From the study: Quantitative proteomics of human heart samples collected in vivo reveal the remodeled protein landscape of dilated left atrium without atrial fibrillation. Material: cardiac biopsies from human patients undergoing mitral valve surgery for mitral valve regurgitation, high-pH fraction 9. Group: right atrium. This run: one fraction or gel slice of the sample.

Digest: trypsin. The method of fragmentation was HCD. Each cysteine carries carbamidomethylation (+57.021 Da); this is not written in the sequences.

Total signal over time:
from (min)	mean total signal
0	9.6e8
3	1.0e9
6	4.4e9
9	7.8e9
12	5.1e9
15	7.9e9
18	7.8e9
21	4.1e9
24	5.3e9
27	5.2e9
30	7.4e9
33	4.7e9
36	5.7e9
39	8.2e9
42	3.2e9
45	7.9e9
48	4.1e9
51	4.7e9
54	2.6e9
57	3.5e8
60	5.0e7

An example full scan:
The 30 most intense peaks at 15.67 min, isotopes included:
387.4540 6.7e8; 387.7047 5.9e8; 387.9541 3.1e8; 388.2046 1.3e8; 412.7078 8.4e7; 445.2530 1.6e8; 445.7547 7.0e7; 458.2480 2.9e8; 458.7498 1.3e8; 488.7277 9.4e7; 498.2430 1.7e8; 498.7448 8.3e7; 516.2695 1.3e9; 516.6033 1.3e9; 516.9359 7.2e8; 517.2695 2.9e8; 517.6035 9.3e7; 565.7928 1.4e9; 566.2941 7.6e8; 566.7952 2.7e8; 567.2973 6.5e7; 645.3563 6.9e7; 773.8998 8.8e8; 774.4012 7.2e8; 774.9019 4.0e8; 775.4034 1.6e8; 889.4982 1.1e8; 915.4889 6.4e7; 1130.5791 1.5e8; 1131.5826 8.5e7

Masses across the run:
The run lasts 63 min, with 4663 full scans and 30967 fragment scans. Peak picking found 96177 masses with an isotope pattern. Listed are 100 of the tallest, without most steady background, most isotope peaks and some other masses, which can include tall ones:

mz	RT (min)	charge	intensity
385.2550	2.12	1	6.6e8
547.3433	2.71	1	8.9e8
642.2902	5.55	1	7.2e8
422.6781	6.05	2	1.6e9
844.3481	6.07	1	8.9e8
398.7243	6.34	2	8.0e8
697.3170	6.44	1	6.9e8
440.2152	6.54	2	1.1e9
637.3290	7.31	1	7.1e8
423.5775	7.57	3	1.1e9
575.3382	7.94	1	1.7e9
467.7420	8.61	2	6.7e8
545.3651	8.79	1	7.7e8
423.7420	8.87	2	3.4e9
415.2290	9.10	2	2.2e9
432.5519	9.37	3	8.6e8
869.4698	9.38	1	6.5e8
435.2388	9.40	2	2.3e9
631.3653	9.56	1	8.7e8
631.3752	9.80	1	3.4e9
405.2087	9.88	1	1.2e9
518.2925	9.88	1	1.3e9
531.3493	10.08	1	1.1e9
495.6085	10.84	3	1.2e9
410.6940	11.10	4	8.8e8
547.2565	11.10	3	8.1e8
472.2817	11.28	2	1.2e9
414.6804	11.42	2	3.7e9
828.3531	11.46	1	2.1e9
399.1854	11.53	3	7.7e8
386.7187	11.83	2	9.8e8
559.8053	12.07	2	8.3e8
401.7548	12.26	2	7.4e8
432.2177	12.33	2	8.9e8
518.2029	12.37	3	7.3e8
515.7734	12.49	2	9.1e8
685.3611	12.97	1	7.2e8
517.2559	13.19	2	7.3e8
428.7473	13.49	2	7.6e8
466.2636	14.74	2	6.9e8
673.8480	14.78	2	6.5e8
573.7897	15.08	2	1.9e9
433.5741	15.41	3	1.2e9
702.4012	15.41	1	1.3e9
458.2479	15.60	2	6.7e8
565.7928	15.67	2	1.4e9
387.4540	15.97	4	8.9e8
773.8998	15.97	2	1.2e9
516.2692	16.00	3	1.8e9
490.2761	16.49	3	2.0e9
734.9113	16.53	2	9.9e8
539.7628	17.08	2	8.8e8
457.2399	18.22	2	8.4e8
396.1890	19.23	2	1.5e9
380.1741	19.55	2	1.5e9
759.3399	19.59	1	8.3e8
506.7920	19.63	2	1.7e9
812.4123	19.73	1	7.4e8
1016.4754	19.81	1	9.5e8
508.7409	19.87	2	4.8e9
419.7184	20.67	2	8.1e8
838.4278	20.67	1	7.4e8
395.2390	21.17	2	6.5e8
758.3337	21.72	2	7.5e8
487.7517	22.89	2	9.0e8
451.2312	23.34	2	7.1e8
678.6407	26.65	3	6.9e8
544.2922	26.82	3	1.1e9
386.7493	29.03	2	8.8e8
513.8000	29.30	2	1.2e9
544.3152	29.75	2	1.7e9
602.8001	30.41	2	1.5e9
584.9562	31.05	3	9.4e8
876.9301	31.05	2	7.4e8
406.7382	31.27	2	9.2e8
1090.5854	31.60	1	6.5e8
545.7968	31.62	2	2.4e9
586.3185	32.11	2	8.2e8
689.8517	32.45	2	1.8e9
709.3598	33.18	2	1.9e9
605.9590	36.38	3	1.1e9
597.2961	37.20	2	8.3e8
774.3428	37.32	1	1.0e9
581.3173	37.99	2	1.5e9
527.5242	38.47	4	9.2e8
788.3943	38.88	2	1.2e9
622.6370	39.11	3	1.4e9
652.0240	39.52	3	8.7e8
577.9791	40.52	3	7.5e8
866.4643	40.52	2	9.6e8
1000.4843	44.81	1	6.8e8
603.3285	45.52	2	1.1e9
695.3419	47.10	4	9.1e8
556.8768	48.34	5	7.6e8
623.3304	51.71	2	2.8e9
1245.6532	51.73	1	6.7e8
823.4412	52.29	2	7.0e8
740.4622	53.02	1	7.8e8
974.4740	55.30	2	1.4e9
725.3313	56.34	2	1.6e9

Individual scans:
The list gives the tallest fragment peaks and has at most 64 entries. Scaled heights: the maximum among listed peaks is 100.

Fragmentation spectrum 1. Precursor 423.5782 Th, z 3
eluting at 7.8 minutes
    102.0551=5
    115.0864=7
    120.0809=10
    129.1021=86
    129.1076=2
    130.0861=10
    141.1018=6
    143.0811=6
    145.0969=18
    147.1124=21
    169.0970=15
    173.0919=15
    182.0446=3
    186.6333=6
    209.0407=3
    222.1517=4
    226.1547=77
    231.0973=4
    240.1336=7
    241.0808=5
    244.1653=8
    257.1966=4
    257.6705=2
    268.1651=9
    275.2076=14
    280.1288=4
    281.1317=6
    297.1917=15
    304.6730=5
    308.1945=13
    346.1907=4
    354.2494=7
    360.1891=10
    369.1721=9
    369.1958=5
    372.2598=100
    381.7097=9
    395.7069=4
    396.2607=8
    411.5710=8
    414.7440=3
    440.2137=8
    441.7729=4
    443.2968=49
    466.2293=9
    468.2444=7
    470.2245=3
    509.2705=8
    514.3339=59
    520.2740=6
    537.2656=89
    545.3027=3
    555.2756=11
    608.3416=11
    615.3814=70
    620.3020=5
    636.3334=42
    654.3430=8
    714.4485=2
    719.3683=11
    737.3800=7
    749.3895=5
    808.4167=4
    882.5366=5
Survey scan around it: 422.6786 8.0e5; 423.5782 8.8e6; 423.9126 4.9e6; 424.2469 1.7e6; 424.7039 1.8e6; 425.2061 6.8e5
Peak annotations:
| m/z | ion |
|---|---|
| 147.1124 | y1 +K |
| 275.2076 | y2 +K |
| 372.2598 | y3 +P |
| 186.6333 | y3 2+ |
| 443.2968 | y4 +A |
| 222.1517 | y4 2+ |
| 514.3339 | y5 +A |
| 257.6705 | y5 2+ |
| 615.3814 | y6 +T |
| 308.1945 | y6 2+ |
| 714.4485 | y7 +V |
| 882.5366 | y9 +PA |
| 441.7729 | y9 2+ |
| 555.2756 | b5 |
| 654.3430 | b6 +V |
| 129.1021 | y1-H2O |
| 130.0861 | y1-NH3 |
| 257.1966 | y2-H2O |
| 354.2494 | y3-H2O |
| 241.0808 | b2-H2O |
| 369.1721 | b3-H2O |
| 466.2293 | b4-H2O |
| 537.2656 | b5-H2O |
| 636.3334 | b6-H2O |
| 737.3800 | b7-H2O |
| 369.1958 | b7-H2O 2+ |
| 808.4167 | b8-H2O |
| 102.0551 | a1 |
| 231.0973 | a2 |
| 115.0864 | int AA-CO |
| 141.1018 | int PA-CO |
| 143.0811 | int AA |
| 145.0969 | int TA-CO |
| 169.0970 | int PA |
| 173.0919 | int TA |
| 226.1547 | int KP |
| 240.1336 | int AAP |
| 268.1651 | int PAV |
| 297.1917 | int KPA |
| 396.2607 | int KPAV |
Top candidate: EEKPAVTAAPKK
Conf.: 99%
From: Alpha-crystallin B chain (CRYAB, P02511)

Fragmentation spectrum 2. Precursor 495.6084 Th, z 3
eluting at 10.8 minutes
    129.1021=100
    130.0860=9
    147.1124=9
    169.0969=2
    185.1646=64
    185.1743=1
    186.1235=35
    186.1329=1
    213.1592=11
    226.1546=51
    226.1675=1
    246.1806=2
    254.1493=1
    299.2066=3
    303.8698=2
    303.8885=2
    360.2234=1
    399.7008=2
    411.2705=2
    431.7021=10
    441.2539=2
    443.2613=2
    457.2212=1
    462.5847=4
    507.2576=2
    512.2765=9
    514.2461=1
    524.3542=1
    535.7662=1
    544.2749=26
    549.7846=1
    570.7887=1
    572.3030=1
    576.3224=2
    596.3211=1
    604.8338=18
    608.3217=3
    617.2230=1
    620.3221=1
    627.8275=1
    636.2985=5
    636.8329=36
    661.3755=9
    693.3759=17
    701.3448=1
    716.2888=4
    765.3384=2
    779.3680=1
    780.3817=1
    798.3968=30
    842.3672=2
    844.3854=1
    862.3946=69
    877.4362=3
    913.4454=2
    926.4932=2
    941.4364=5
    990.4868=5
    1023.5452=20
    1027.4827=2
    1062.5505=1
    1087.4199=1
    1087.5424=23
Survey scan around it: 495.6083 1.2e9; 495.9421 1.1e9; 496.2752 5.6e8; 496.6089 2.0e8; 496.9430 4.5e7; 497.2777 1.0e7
Peak annotations:
| m/z | ion |
|---|---|
| 147.1124 | y1 +K |
| 246.1806 | y2 +V |
| 360.2234 | y3 +N |
| 507.2576 | y4 +M[Oxidation] |
| 636.2985 | y5 +E |
| 765.3384 | y6 +E |
| 862.3946 | y7 +P |
| 431.7021 | y7 2+ |
| 990.4868 | y8 +K |
| 1087.5424 | y9 +P |
| 544.2749 | y9 2+ |
| 608.3217 | y10 2+ +K |
| 636.8329 | y11 2+ +G |
| 693.3759 | y12 2+ +L |
| 462.5847 | y12 3+ |
| 213.1592 | b2 +VL |
| 620.3221 | b11 2+ |
| 129.1021 | y1-H2O |
| 130.0860 | y1-NH3 |
| 443.2613 | y4-CH4SO |
| 572.3030 | y5-CH4SO |
| 701.3448 | y6-CH4SO |
| 798.3968 | y7-CH4SO |
| 844.3854 | y7-H2O |
| 399.7008 | y7-CH4SO 2+ |
| 926.4932 | y8-CH4SO |
| 1023.5452 | y9-CH4SO |
| 512.2765 | y9-CH4SO 2+ |
| 535.7662 | y9-NH3 2+ |
| 576.3224 | y10-CH4SO 2+ |
| 604.8338 | y11-CH4SO 2+ |
| 627.8275 | y11-H2O 2+ |
| 661.3755 | y12-CH4SO 2+ |
| 185.1646 | a2 |
| 186.1235 | int GK |
| 226.1546 | int KP |
| 299.2066 | int LGK |
| 411.2705 | int GKPK |
| 617.2230 | int PEEM[Oxidation]N |
| 716.2888 | int PEEM[Oxidation]NV |
Top candidate: VLGKPKPEEM[Oxidation]NVK
Conf.: 99%
From: Myosin light chain 4 (MYL4, P12829)

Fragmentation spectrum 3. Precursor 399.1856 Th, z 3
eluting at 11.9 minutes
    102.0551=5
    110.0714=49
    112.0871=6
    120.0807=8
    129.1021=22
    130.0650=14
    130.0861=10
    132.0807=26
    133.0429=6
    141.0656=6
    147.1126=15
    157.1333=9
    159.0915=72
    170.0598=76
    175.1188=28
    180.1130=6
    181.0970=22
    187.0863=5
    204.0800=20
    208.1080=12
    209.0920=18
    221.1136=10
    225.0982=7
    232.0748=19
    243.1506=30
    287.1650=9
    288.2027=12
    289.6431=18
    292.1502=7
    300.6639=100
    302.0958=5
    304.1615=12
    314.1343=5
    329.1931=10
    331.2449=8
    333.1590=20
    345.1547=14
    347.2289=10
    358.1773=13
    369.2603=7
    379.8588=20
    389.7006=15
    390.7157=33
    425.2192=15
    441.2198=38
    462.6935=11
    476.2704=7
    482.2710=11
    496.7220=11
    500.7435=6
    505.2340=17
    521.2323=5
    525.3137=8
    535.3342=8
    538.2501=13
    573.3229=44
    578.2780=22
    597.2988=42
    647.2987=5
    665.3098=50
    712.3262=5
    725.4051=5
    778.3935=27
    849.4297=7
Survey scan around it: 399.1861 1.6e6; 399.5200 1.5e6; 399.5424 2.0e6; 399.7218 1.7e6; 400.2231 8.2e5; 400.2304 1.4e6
Peak annotations:
| m/z | ion |
|---|---|
| 175.1188 | y1 +R |
| 304.1615 | y2 +E |
| 441.2198 | y3 +H |
| 221.1136 | y3 2+ |
| 578.2780 | y4 +H |
| 289.6431 | y4 2+ |
| 665.3098 | y5 +S |
| 333.1590 | y5 2+ |
| 778.3935 | y6 +L |
| 389.7006 | y6 2+ |
| 849.4297 | y7 +A |
| 425.2192 | y7 2+ |
| 505.2340 | y8 2+ +C |
| 647.2987 | y5-H2O |
| 496.7220 | y8-NH3 2+ |
| 102.0551 | immonium E |
| 110.0714 | immonium H |
| 112.0871 | immonium R-NH3 |
| 133.0429 | immonium C(cam) |
| 159.0915 | immonium W |
Top candidate: WCALSHHER
Conf.: 99%
From: Serotransferrin (TF, P02787)

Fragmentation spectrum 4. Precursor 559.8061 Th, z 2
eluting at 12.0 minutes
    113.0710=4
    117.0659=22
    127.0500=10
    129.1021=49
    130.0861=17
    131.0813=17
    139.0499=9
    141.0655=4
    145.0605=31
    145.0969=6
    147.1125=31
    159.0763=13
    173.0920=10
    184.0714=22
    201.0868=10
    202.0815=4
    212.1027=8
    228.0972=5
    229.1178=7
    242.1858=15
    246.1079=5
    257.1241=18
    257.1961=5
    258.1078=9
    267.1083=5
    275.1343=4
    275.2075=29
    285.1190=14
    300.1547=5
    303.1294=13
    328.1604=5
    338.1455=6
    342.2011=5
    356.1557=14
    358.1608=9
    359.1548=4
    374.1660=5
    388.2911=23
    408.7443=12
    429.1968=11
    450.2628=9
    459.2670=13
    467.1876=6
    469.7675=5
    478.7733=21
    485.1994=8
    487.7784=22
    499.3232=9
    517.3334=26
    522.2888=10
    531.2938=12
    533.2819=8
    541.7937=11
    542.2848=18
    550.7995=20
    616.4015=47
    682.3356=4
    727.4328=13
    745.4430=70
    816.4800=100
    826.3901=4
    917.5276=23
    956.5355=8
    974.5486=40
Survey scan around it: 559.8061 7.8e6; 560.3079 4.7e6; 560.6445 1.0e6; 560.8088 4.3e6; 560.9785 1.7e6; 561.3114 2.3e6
Peak annotations:
| m/z | ion |
|---|---|
| 147.1125 | y1 +K |
| 275.2075 | y2 +K |
| 388.2911 | y3 +L |
| 517.3334 | y4 +E |
| 616.4015 | y5 +V |
| 745.4430 | y6 +E |
| 816.4800 | y7 +A |
| 408.7443 | y7 2+ |
| 917.5276 | y8 +T |
| 459.2670 | y8 2+ |
| 974.5486 | y9 +G |
| 487.7784 | y9 2+ |
| 531.2938 | y10 2+ +S |
| 145.0605 | b2 +GS |
| 202.0815 | b3 +G |
| 303.1294 | b4 +T |
| 374.1660 | b5 +A |
| 129.1021 | y1-H2O |
| 130.0861 | y1-NH3 |
| 257.1961 | y2-H2O |
| 499.3232 | y4-H2O |
| 727.4328 | y6-H2O |
| 450.2628 | y8-H2O 2+ |
| 956.5355 | y9-H2O |
| 478.7733 | y9-H2O 2+ |
| 522.2888 | y10-H2O 2+ |
| 127.0500 | b2-H2O |
| 184.0714 | b3-H2O |
| 285.1190 | b4-H2O |
| 356.1557 | b5-H2O |
| 485.1994 | b6-H2O |
| 826.3901 | b9-H2O |
| 117.0659 | a2 |
| 275.1343 | a4 |
| 550.7995 | p-H2O 2+ |
| 131.0813 | int GT-CO |
| 141.0655 | int GT-H2O |
| 145.0969 | int TA-CO |
| 159.0763 | int GT |
| 173.0920 | int TA |
| 201.0868 | int AE |
| 228.0972 | int SGT-H2O |
| 229.1178 | int EV |
| 242.1858 | int LK |
| 246.1079 | int SGT |
| 300.1547 | int AEV |
| 342.2011 | int VEL |
| 358.1608 | int EVE |
| 359.1548 | int GTAE |
| 429.1968 | int AEVE |
Top candidate: GSGTAEVELKK
Conf.: 99%
From: Pyruvate kinase PKM (PKM, P14618)

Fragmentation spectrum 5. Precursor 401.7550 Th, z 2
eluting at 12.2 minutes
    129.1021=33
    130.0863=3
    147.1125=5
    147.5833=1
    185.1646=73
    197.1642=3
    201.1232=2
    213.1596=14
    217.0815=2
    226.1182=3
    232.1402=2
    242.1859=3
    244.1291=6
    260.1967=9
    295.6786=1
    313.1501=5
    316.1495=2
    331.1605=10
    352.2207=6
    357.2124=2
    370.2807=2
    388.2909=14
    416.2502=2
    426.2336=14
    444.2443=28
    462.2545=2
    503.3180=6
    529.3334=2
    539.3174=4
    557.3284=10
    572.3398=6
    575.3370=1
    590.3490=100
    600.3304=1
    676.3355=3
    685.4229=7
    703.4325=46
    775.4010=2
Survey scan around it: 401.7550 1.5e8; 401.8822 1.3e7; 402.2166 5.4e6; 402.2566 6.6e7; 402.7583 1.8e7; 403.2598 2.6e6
Peak annotations:
| m/z | ion |
|---|---|
| 147.1125 | y1 +K |
| 260.1967 | y2 +L |
| 388.2909 | y3 +K |
| 503.3180 | y4 +D |
| 590.3490 | y5 +S |
| 295.6786 | y5 2+ |
| 703.4325 | y6 +L |
| 352.2207 | y6 2+ |
| 213.1596 | b2 +VL |
| 129.1021 | y1-H2O |
| 130.0863 | y1-NH3 |
| 242.1859 | y2-H2O |
| 370.2807 | y3-H2O |
| 572.3398 | y5-H2O |
| 685.4229 | y6-H2O |
| 185.1646 | a2 |
| 201.1232 | int LS |
| 244.1291 | int DK |
| 313.1501 | int SDK-H2O |
| 316.1495 | int LSD |
| 331.1605 | int SDK |
| 357.2124 | int DKL |
| 444.2443 | int LSDK |
Top candidate: VLSDKLK
Conf.: 99%
From: Tropomyosin alpha-1 chain (TPM1, P09493)

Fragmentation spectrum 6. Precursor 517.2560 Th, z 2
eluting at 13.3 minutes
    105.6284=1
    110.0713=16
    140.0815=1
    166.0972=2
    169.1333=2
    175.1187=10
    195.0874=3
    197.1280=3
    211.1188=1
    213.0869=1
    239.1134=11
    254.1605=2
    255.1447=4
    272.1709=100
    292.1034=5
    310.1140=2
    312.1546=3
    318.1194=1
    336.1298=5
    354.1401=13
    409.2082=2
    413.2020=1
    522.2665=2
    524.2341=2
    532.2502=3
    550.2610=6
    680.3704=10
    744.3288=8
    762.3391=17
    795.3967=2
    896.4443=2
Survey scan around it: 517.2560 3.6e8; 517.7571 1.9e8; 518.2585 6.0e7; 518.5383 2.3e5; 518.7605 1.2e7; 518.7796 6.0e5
Peak annotations:
| m/z | ion |
|---|---|
| 175.1187 | y1 +R |
| 272.1709 | y2 +P |
| 680.3704 | y6 |
| 795.3967 | y7 +D |
| 896.4443 | y8 +T |
| 239.1134 | b2 +HT |
| 354.1401 | b3 +D |
| 550.2610 | b5 +PV |
| 762.3391 | b7 +PD |
| 254.1605 | y2-H2O |
| 255.1447 | y2-NH3 |
| 336.1298 | b3-H2O |
| 532.2502 | b5-H2O |
| 744.3288 | b7-H2O |
| 211.1188 | a2 |
| 522.2665 | a5 |
| 169.1333 | int PV-CO |
| 197.1280 | int PV |
| 213.0869 | int DP |
| 312.1546 | int DPV |
| 409.2082 | int DPVP |
| 413.2020 | int TDPV |
| 110.0713 | immonium H |
Top candidate: HTDPVPDPR
Conf.: 99%
From: Sarcoplasmic/endoplasmic reticulum calcium ATPase 2 (ATP2A2, P16615)

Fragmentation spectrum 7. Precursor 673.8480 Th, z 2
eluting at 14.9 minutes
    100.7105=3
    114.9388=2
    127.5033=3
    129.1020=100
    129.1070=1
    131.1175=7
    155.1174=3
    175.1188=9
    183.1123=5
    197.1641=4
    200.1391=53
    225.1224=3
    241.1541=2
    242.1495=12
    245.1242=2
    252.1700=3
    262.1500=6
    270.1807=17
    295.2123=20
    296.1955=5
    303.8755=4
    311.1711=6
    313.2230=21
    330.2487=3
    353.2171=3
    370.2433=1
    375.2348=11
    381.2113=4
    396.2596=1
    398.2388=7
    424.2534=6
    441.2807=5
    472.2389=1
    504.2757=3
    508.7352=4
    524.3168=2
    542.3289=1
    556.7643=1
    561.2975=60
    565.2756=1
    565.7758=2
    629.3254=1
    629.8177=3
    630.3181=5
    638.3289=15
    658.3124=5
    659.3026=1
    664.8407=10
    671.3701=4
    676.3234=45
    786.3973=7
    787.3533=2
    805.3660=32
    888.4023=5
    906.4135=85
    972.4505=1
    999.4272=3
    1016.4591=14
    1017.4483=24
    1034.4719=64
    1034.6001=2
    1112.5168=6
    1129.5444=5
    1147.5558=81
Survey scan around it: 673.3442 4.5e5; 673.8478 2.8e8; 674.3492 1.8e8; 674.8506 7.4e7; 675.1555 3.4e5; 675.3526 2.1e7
Peak annotations:
| m/z | ion |
|---|---|
| 175.1188 | y1 +R |
| 262.1500 | y2 +S |
| 375.2348 | y3 +L |
| 504.2757 | y4 +E |
| 561.2975 | y5 +G |
| 676.3234 | y6 +N[Deamidated] |
| 805.3660 | y7 +E |
| 906.4135 | y8 +T |
| 1034.4719 | y9 +Q |
| 1147.5558 | y10 +L |
| 638.3289 | y11 2+ +K |
| 200.1391 | b2 +AK |
| 313.2230 | b3 +L |
| 441.2807 | b4 +Q |
| 542.3289 | b5 +T |
| 671.3701 | b6 +E |
| 786.3973 | b7 +N[Deamidated] |
| 245.1242 | y2-NH3 |
| 658.3124 | y6-H2O |
| 659.3026 | y6-NH3 |
| 787.3533 | y7-H2O |
| 888.4023 | y8-H2O |
| 1016.4591 | y9-H2O |
| 1017.4483 | y9-NH3 |
| 508.7352 | y9-H2O 2+ |
| 1129.5444 | y10-H2O |
| 565.2756 | y10-H2O 2+ |
| 629.3254 | y11-H2O 2+ |
| 629.8177 | y11-NH3 2+ |
| 183.1123 | b2-NH3 |
| 295.2123 | b3-H2O |
| 296.1955 | b3-NH3 |
| 424.2534 | b4-NH3 |
| 524.3168 | b5-H2O |
| 664.8407 | p-H2O 2+ |
| 242.1495 | int LQ |
| 370.2433 | int KLQ |
| 472.2389 | int LQTE |
| 565.7758 | y10-H2O 2+ isotope |
Top candidate: AKLQTEN[Deamidated]GELSR
Conf.: 99%
From: Myosin-7 (MYH7, P12883)

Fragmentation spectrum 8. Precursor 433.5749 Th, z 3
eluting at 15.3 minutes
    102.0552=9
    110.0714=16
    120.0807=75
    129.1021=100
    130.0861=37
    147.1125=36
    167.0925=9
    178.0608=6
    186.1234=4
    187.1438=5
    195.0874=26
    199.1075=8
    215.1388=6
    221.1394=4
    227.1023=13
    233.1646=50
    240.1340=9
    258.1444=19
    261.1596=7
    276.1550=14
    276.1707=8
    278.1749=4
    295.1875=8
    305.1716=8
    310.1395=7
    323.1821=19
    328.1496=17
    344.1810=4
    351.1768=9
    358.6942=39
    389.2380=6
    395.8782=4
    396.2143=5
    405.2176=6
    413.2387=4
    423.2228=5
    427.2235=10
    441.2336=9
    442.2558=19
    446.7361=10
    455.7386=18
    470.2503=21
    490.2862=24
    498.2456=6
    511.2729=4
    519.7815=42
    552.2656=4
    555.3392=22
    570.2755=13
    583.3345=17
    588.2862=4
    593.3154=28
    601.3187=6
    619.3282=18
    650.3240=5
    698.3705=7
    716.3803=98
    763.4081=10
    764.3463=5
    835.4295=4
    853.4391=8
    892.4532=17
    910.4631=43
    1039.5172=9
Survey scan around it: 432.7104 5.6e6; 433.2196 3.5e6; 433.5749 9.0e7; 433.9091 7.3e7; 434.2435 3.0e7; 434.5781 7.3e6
Peak annotations:
| m/z | ion |
|---|---|
| 147.1125 | y1 +K |
| 276.1550 | y2 +E |
| 389.2380 | y3 +L |
| 490.2862 | y4 +T |
| 619.3282 | y5 +E |
| 716.3803 | y6 +P |
| 358.6942 | y6 2+ |
| 853.4391 | y7 +H |
| 427.2235 | y7 2+ |
| 519.7815 | y9 2+ +KG |
| 593.3154 | y10 2+ +F |
| 395.8782 | y10 3+ |
| 261.1596 | b2 +LF |
| 583.3345 | b5 +KGH |
| 405.2176 | b7 2+ +PE |
| 455.7386 | b8 2+ +T |
| 129.1021 | y1-H2O |
| 130.0861 | y1-NH3 |
| 258.1444 | y2-H2O |
| 601.3187 | y5-H2O |
| 698.3705 | y6-H2O |
| 835.4295 | y7-H2O |
| 511.2729 | y9-NH3 2+ |
| 186.1234 | b3-H2O 2+ |
| 396.2143 | b7-H2O 2+ |
| 446.7361 | b8-H2O 2+ |
| 233.1646 | a2 |
| 555.3392 | a5 |
| 167.0925 | int GH-CO |
| 187.1438 | int TL-CO |
| 195.0874 | int GH |
| 199.1075 | int PE-CO |
| 215.1388 | int TL |
| 227.1023 | int PE |
| 276.1707 | int FK |
| 310.1395 | int PET-H2O |
| 323.1821 | int KGH |
| 328.1496 | int PET |
| 344.1810 | int ETL |
| 441.2336 | int PETL |
| 470.2503 | int FKGH |
| 570.2755 | int PETLE |
| 102.0552 | immonium E |
| 110.0714 | immonium H |
| 120.0807 | immonium F |
Top candidate: LFKGHPETLEK
Conf.: 99%
From: Myoglobin (MB, P02144)

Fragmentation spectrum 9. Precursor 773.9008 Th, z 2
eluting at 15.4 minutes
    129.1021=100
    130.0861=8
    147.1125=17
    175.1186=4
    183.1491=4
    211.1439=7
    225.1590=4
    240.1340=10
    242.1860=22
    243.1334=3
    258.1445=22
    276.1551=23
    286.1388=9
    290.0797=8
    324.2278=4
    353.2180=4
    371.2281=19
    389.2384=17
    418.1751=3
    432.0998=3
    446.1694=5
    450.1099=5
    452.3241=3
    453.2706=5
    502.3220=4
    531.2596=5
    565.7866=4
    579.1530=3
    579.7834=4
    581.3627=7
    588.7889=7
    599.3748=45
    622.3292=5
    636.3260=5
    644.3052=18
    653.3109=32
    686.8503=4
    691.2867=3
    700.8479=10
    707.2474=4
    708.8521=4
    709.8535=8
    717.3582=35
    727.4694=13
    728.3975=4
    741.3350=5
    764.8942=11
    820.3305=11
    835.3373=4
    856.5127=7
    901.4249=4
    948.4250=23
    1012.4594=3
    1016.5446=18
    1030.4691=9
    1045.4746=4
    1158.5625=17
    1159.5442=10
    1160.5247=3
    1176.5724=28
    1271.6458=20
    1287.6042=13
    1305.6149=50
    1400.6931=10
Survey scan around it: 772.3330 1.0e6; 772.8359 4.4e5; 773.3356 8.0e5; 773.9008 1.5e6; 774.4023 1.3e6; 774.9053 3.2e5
Peak annotations:
| m/z | ion |
|---|---|
| 147.1125 | y1 +K |
| 276.1551 | y2 +E |
| 389.2384 | y3 +L |
| 502.3220 | y4 +L |
| 599.3748 | y5 +P |
| 727.4694 | y6 +K |
| 856.5127 | y7 +E |
| 1016.5446 | y8 +C |
| 1176.5724 | y9 +C |
| 588.7889 | y9 2+ |
| 1305.6149 | y10 +E |
| 653.3109 | y10 2+ |
| 717.3582 | y11 2+ +K |
| 242.1860 | b2 +LK |
| 371.2281 | b3 +E |
| 531.2596 | b4 +C |
| 691.2867 | b5 +C |
| 820.3305 | b6 +E |
| 948.4250 | b7 +K |
| 1045.4746 | b8 +P |
| 1158.5625 | b9 +L |
| 579.7834 | b9 2+ |
| 1271.6458 | b10 +L |
| 636.3260 | b10 2+ |
| 1400.6931 | b11 +E |
| 700.8479 | b11 2+ |
| 129.1021 | y1-H2O |
| 130.0861 | y1-NH3 |
| 258.1445 | y2-H2O |
| 581.3627 | y5-H2O |
| 1159.5442 | y9-NH3 |
| 1287.6042 | y10-H2O |
| 644.3052 | y10-H2O 2+ |
| 708.8521 | y11-NH3 2+ |
| 225.1590 | b2-NH3 |
| 353.2180 | b3-H2O |
| 764.8942 | p-H2O 2+ |
| 183.1491 | int PL-CO |
| 211.1439 | int PL |
| 243.1334 | int LE |
| 290.0797 | int EC |
| 324.2278 | int PLL |
| 418.1751 | int KEC |
| 432.0998 | int ECC-H2O |
| 450.1099 | int ECC |
| 452.3241 | int KPLL |
| 453.2706 | int PLLE |
| 579.1530 | int ECCE |
Top candidate: LKECCEKPLLEK
Conf.: 99%
From: Albumin (ALB, P02768)

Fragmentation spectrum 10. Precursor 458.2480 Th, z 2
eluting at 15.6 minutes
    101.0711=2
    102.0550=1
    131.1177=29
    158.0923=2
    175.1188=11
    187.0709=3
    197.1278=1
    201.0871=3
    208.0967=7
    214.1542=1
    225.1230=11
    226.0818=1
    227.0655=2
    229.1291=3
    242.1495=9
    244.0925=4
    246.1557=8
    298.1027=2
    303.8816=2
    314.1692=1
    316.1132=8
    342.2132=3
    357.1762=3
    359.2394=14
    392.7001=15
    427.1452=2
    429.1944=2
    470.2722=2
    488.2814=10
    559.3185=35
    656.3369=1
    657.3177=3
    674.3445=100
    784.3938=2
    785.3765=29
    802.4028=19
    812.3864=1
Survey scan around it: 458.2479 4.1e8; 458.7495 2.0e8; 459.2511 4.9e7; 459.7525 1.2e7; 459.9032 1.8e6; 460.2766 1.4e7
Peak annotations:
| m/z | ion |
|---|---|
| 175.1188 | y1 +R |
| 246.1557 | y2 +A |
| 359.2394 | y3 +I |
| 488.2814 | y4 +E |
| 559.3185 | y5 +A |
| 674.3445 | y6 +D |
| 802.4028 | y7 +Q |
| 242.1495 | b2 +LQ |
| 357.1762 | b3 +D |
| 158.0923 | y1-NH3 |
| 229.1291 | y2-NH3 |
| 342.2132 | y3-NH3 |
| 470.2722 | y4-H2O |
| 656.3369 | y6-H2O |
| 657.3177 | y6-NH3 |
| 784.3938 | y7-H2O |
| 785.3765 | y7-NH3 |
| 392.7001 | y7-H2O 2+ |
| 225.1230 | b2-NH3 |
| 214.1542 | a2 |
| 187.0709 | int DA |
| 201.0871 | int AE |
| 244.0925 | int QD |
| 298.1027 | int DAE-H2O |
| 314.1692 | int AEI |
| 316.1132 | int DAE |
| 429.1944 | int DAEI |
| 101.0711 | immonium Q |
| 102.0550 | immonium E |
Top candidate: LQDAEIAR
Conf.: 99%
From: Protein S100-A6 (S100A6, P06703)

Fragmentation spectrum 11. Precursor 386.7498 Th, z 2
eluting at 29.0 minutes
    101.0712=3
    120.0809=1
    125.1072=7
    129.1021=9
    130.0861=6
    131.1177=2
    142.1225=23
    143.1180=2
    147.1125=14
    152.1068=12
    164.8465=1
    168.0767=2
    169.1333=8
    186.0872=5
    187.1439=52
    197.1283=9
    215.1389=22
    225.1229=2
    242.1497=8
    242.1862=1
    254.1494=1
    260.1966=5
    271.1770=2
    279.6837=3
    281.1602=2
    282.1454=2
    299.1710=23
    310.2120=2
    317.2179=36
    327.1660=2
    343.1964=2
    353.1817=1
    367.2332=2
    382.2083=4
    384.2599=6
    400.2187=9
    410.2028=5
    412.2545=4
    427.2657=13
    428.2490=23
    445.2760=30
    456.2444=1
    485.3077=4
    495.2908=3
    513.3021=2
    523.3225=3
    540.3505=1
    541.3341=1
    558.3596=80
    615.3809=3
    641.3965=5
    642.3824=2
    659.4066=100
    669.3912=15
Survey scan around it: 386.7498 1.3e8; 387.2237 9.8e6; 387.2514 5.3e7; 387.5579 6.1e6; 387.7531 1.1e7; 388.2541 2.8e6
Peak annotations:
| m/z | ion |
|---|---|
| 147.1125 | y1 +K |
| 260.1966 | y2 +L |
| 317.2179 | y3 +G |
| 445.2760 | y4 +Q |
| 558.3596 | y5 +I |
| 279.6837 | y5 2+ |
| 659.4066 | y6 +T |
| 215.1389 | b2 +LT |
| 513.3021 | b5 +IQG |
| 129.1021 | y1-H2O |
| 130.0861 | y1-NH3 |
| 242.1862 | y2-H2O |
| 427.2657 | y4-H2O |
| 428.2490 | y4-NH3 |
| 541.3341 | y5-NH3 |
| 641.3965 | y6-H2O |
| 642.3824 | y6-NH3 |
| 197.1283 | b2-H2O |
| 310.2120 | b3-H2O |
| 495.2908 | b5-H2O |
| 187.1439 | a2 |
| 485.3077 | a5 |
| 186.0872 | int QG |
| 242.1497 | int IQ |
| 299.1710 | int IQG |
| 343.1964 | int TIQ |
| 400.2187 | int TIQG |
| 412.2545 | int IQGL |
| 101.0712 | immonium Q |
Top candidate: LTIQGLK
Conf.: 85%
Alternative assignments: LTLQGLK 10%
From: Aconitate hydratase, mitochondrial (ACO2, Q99798) (or a close relative)

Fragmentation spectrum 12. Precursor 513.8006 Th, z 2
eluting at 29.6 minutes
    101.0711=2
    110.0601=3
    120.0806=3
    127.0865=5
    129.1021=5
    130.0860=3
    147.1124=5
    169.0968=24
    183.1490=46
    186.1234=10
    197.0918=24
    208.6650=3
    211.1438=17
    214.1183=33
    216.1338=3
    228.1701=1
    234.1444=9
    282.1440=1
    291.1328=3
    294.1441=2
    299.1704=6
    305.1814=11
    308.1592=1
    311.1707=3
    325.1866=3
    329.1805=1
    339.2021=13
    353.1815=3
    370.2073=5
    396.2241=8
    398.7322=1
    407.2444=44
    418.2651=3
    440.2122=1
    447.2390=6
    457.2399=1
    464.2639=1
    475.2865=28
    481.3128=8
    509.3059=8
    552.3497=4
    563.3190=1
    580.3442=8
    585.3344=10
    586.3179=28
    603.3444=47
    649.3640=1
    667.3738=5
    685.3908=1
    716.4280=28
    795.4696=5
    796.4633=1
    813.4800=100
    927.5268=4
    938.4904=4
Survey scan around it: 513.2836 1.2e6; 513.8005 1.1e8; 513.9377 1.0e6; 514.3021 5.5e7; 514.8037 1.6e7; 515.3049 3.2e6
Peak annotations:
| m/z | ion |
|---|---|
| 147.1124 | y1 +K |
| 234.1444 | y2 +S |
| 305.1814 | y3 +A |
| 418.2651 | y4 +L |
| 475.2865 | y5 +G |
| 603.3444 | y6 +Q |
| 716.4280 | y7 +I |
| 813.4800 | y8 +P |
| 407.2444 | y8 2+ |
| 927.5268 | y9 +N |
| 464.2639 | y9 2+ |
| 214.1183 | b2 +VN |
| 311.1707 | b3 +P |
| 129.1021 | y1-H2O |
| 130.0860 | y1-NH3 |
| 216.1338 | y2-H2O |
| 585.3344 | y6-H2O |
| 586.3179 | y6-NH3 |
| 795.4696 | y8-H2O |
| 398.7322 | y8-NH3 2+ |
| 197.0918 | b2-NH3 |
| 294.1441 | b3-NH3 |
| 186.1234 | a2 |
| 183.1490 | int PI-CO |
| 211.1438 | int PI |
| 299.1704 | int IQG |
| 325.1866 | int NPI |
| 329.1805 | int GLAS |
| 339.2021 | int PIQ |
| 370.2073 | int QGLA |
| 396.2241 | int PIQG |
| 509.3059 | int PIQGL |
| 580.3442 | int PIQGLA |
| 101.0711 | immonium Q |
Top candidate: VNPIQGLASK
Conf.: 99%
From: Cytochrome c oxidase subunit 4 isoform 1, mitochondrial (COX4I1, P13073)

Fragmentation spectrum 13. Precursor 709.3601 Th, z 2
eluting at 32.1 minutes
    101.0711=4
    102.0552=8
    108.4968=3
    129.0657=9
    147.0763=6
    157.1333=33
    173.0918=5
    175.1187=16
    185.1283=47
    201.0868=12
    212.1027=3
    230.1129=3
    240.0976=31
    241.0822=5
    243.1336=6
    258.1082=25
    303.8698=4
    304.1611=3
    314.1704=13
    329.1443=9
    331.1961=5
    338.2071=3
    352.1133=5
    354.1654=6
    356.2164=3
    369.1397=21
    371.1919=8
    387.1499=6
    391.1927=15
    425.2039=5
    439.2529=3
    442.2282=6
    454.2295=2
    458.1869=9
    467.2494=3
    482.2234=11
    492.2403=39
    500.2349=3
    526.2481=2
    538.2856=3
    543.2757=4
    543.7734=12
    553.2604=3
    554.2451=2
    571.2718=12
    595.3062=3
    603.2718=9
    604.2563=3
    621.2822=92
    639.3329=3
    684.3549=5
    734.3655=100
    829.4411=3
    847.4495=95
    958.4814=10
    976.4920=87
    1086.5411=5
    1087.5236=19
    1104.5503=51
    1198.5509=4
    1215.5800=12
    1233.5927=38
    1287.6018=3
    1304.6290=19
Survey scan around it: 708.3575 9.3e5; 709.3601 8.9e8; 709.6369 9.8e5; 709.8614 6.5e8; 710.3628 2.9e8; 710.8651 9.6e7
Peak annotations:
| m/z | ion |
|---|---|
| 175.1187 | y1 +R |
| 304.1611 | y2 +E |
| 391.1927 | y3 +S |
| 492.2403 | y4 +T |
| 621.2822 | y5 +E |
| 734.3655 | y6 +I |
| 847.4495 | y7 +L |
| 976.4920 | y8 +E |
| 1104.5503 | y9 +Q |
| 1233.5927 | y10 +E |
| 1304.6290 | y11 +A |
| 185.1283 | b2 +LA |
| 314.1704 | b3 +E |
| 442.2282 | b4 +Q |
| 571.2718 | b5 +E |
| 684.3549 | b6 +L |
| 603.2718 | y5-H2O |
| 604.2563 | y5-NH3 |
| 829.4411 | y7-H2O |
| 958.4814 | y8-H2O |
| 1086.5411 | y9-H2O |
| 1087.5236 | y9-NH3 |
| 543.7734 | y9-H2O 2+ |
| 1215.5800 | y10-H2O |
| 1287.6018 | y11-NH3 |
| 425.2039 | b4-NH3 |
| 553.2604 | b5-H2O |
| 554.2451 | b5-NH3 |
| 157.1333 | a2 |
| 543.2757 | a5 |
| 173.0918 | int AE-CO |
| 201.0868 | int AE |
| 230.1129 | int EQ-CO |
| 240.0976 | int EQ-H2O |
| 243.1336 | int EL |
| 258.1082 | int EQ |
| 329.1443 | int AEQ |
| 338.2071 | int ELI-H2O |
| 356.2164 | int ELI |
| 369.1397 | int EQE-H2O |
| 371.1919 | int QEL |
| 387.1499 | int EQE |
| 458.1869 | int AEQE |
| 500.2349 | int EQEL |
| 101.0711 | immonium Q |
| 102.0552 | immonium E |
Top candidate: LAEQELIETSER
Conf.: 99%
From: Myosin-6 (MYH6, P13533) (or a close relative)

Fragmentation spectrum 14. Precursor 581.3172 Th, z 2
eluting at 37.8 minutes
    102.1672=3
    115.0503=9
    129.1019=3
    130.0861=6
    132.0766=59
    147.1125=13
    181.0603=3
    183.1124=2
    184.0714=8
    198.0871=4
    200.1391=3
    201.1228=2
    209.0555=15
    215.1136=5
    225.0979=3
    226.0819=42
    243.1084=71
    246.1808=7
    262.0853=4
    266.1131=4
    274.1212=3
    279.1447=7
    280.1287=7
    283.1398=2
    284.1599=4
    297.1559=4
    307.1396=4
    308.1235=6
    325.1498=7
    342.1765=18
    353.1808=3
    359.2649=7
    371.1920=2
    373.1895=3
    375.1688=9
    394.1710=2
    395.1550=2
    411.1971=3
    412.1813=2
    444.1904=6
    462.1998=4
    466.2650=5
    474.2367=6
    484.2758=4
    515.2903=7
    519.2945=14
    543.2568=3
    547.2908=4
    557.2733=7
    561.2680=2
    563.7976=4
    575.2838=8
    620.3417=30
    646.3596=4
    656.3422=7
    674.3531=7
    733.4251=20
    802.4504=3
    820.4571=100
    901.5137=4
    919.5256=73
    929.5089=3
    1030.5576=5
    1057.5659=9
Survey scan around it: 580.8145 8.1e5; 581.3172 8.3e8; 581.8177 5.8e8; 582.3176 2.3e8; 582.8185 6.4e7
Peak annotations:
| m/z | ion |
|---|---|
| 147.1125 | y1 +K |
| 246.1808 | y2 +V |
| 359.2649 | y3 +L |
| 519.2945 | y4 +C |
| 620.3417 | y5 +T |
| 733.4251 | y6 +L |
| 820.4571 | y7 +S |
| 919.5256 | y8 +V |
| 243.1084 | b2 +NQ |
| 342.1765 | b3 +V |
| 129.1019 | y1-H2O |
| 130.0861 | y1-NH3 |
| 802.4504 | y7-H2O |
| 901.5137 | y8-H2O |
| 1030.5576 | y9-NH3 |
| 515.2903 | y9-H2O 2+ |
| 225.0979 | b2-H2O |
| 226.0819 | b2-NH3 |
| 325.1498 | b3-NH3 |
| 411.1971 | b4-H2O |
| 412.1813 | b4-NH3 |
| 215.1136 | a2 |
| 183.1124 | int SL-H2O |
| 201.1228 | int SL |
| 262.0853 | int TC |
| 274.1212 | int CL |
| 373.1895 | int CLV |
| 375.1688 | int LTC |
| 462.1998 | int SLTC |
| 474.2367 | int TCLV |
Top candidate: NQVSLTCLVK
Conf.: 99%
From: Immunoglobulin gamma-1 heavy chain (P0DOX5) (or a close relative)

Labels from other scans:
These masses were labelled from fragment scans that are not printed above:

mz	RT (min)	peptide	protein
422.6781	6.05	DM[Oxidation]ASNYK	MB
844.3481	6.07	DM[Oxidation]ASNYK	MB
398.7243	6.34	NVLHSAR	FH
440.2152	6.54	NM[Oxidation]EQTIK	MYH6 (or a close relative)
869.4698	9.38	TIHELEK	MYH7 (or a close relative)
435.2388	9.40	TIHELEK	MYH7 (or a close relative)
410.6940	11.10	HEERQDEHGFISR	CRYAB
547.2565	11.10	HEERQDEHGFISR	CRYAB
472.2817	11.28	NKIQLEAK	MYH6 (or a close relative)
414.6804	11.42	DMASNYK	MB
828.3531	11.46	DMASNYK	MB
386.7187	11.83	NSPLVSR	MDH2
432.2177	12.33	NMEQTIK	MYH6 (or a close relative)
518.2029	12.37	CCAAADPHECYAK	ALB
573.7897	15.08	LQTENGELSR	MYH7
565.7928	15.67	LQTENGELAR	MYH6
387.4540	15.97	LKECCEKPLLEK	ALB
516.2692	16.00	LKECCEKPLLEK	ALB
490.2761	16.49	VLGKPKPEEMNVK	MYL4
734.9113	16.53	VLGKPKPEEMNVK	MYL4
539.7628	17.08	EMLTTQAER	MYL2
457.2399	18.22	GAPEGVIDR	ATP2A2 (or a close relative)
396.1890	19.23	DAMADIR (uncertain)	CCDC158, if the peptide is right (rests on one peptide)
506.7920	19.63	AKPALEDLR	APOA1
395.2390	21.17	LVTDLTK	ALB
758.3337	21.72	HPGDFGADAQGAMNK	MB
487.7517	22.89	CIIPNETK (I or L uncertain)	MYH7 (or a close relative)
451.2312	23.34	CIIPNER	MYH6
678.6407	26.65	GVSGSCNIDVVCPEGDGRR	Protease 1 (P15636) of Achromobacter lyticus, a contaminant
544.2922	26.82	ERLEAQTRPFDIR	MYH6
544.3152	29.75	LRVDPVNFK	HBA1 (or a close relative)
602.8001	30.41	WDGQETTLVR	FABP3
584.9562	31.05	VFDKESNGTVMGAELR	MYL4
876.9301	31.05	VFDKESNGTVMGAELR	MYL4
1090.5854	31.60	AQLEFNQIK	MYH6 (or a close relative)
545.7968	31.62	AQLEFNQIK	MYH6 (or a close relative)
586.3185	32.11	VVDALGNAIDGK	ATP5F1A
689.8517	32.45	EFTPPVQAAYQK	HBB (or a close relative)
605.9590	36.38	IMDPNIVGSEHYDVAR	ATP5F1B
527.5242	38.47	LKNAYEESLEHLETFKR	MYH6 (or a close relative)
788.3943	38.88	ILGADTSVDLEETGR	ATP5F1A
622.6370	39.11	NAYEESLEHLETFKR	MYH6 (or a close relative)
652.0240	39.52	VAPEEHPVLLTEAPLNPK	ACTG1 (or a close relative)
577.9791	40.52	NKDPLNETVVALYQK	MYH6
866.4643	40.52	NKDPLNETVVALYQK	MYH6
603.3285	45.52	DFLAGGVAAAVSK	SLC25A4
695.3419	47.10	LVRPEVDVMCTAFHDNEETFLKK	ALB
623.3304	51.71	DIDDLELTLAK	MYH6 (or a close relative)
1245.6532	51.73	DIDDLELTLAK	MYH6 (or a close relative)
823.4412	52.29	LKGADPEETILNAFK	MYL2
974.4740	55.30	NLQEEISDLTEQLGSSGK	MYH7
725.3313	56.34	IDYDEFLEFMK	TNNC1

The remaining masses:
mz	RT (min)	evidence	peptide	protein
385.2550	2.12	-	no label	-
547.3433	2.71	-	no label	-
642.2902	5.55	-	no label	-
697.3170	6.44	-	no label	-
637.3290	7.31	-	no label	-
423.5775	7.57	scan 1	EEKPAVTAAPKK	CRYAB
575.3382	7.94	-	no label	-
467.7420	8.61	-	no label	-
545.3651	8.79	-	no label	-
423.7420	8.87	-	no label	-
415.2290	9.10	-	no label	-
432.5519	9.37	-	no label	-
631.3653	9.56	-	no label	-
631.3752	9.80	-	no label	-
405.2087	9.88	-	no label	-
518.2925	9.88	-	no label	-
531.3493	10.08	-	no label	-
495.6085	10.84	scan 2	VLGKPKPEEM[Oxidation]NVK	MYL4
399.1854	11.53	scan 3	WCALSHHER	TF
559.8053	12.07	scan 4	GSGTAEVELKK	PKM
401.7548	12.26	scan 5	VLSDKLK	TPM1
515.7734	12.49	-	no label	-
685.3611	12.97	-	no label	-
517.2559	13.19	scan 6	HTDPVPDPR	ATP2A2
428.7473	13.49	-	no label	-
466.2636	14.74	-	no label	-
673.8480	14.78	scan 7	AKLQTEN[Deamidated]GELSR	MYH7
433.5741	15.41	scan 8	LFKGHPETLEK	MB
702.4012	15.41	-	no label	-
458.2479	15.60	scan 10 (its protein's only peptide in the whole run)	LQDAEIAR	S100A6 (rests on one peptide)
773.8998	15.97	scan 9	LKECCEKPLLEK	ALB
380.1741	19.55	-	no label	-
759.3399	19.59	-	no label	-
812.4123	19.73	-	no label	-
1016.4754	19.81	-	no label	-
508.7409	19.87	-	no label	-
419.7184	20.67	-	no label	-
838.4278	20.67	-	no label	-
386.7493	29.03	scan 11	LTIQGLK	ACO2 (or a close relative)
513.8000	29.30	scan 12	VNPIQGLASK	COX4I1
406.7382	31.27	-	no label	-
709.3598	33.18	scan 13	LAEQELIETSER	MYH6 (or a close relative)
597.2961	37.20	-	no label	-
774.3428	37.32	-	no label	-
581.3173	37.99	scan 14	NQVSLTCLVK	Immunoglobulin gamma-1 heavy chain (P0DOX5) (or a close relative)
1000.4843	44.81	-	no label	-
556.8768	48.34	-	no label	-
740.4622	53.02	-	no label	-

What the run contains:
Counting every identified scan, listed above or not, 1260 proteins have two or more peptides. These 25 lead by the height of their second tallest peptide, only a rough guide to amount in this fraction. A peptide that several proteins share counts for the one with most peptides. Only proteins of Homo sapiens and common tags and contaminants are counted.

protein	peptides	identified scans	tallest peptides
Myosin-6 (MYH6, P13533)	151	578	2.8e9 2.4e9 1.9e9
Myosin-7 (MYH7, P12883)	52	174	2.3e9 1.9e9 1.4e9
Myoglobin (MB, P02144)	21	71	3.7e9 1.2e9 7.5e8
Apolipoprotein A-I (APOA1, P02647)	13	31	1.7e9 1.1e9 4.9e8
Albumin (ALB, P02768)	69	221	1.8e9 1.0e9 9.1e8
Hemoglobin subunit beta (HBB, P68871)	15	80	1.8e9 1.0e9 1.8e8
Myosin light chain 4 (MYL4, P12829)	18	107	2.0e9 9.4e8 2.0e8
Alpha-crystallin B chain (CRYAB, P02511)	9	22	1.1e9 8.8e8 1.3e8
Pyruvate kinase PKM (PKM, P14618)	20	51	1.1e9 8.3e8 5.7e8
ATP synthase F(1) complex subunit alpha, mitochondrial (ATP5F1A, P25705)	19	46	1.2e9 8.2e8 1.9e8
Sarcoplasmic/endoplasmic reticulum calcium ATPase 2 (ATP2A2, P16615)	16	37	8.4e8 7.3e8 5.2e8
Myosin regulatory light chain 2, ventricular/cardiac muscle isoform (MYL2, P10916)	10	26	8.8e8 7.0e8 6.7e7
Isocitrate dehydrogenase [NADP], mitochondrial (IDH2, P48735)	5	13	6.4e8 6.4e8 3.4e7
Immunoglobulin gamma-1 heavy chain (P0DOX5)	11	60	1.5e9 6.0e8 2.2e8
Fructose-bisphosphate aldolase A (ALDOA, P04075)	14	25	6.1e8 5.5e8 8.9e7
Elongation factor 1-alpha 1 (EEF1A1, P68104) (or a close relative)	6	9	5.3e8 5.3e8 1.2e8
Tropomyosin alpha-1 chain (TPM1, P09493)	22	46	7.4e8 5.0e8 2.6e8
Tubulin alpha-1A chain (TUBA1A, Q71U36) (or a close relative)	10	19	5.5e8 5.0e8 2.0e7
Cytochrome c oxidase subunit 4 isoform 1, mitochondrial (COX4I1, P13073)	5	14	1.2e9 5.0e8 4.4e7
ADP/ATP translocase 1 (SLC25A4, P12235)	12	67	1.1e9 4.9e8 3.9e8
NAD(P) transhydrogenase, mitochondrial (NNT, Q13423)	10	15	5.7e8 4.8e8 3.9e8
Desmin (DES, P17661)	24	97	5.9e8 4.6e8 4.0e8
Alpha-1-antitrypsin (SERPINA1, P01009)	16	32	5.6e8 4.4e8 8.7e7
Actin, aortic smooth muscle (ACTA2, P62736) (or a close relative)	30	68	6.7e8 4.1e8 4.0e8
Protease 1 (P15636, Achromobacter lyticus), a common contaminant	16	59	6.9e8 3.6e8 3.1e8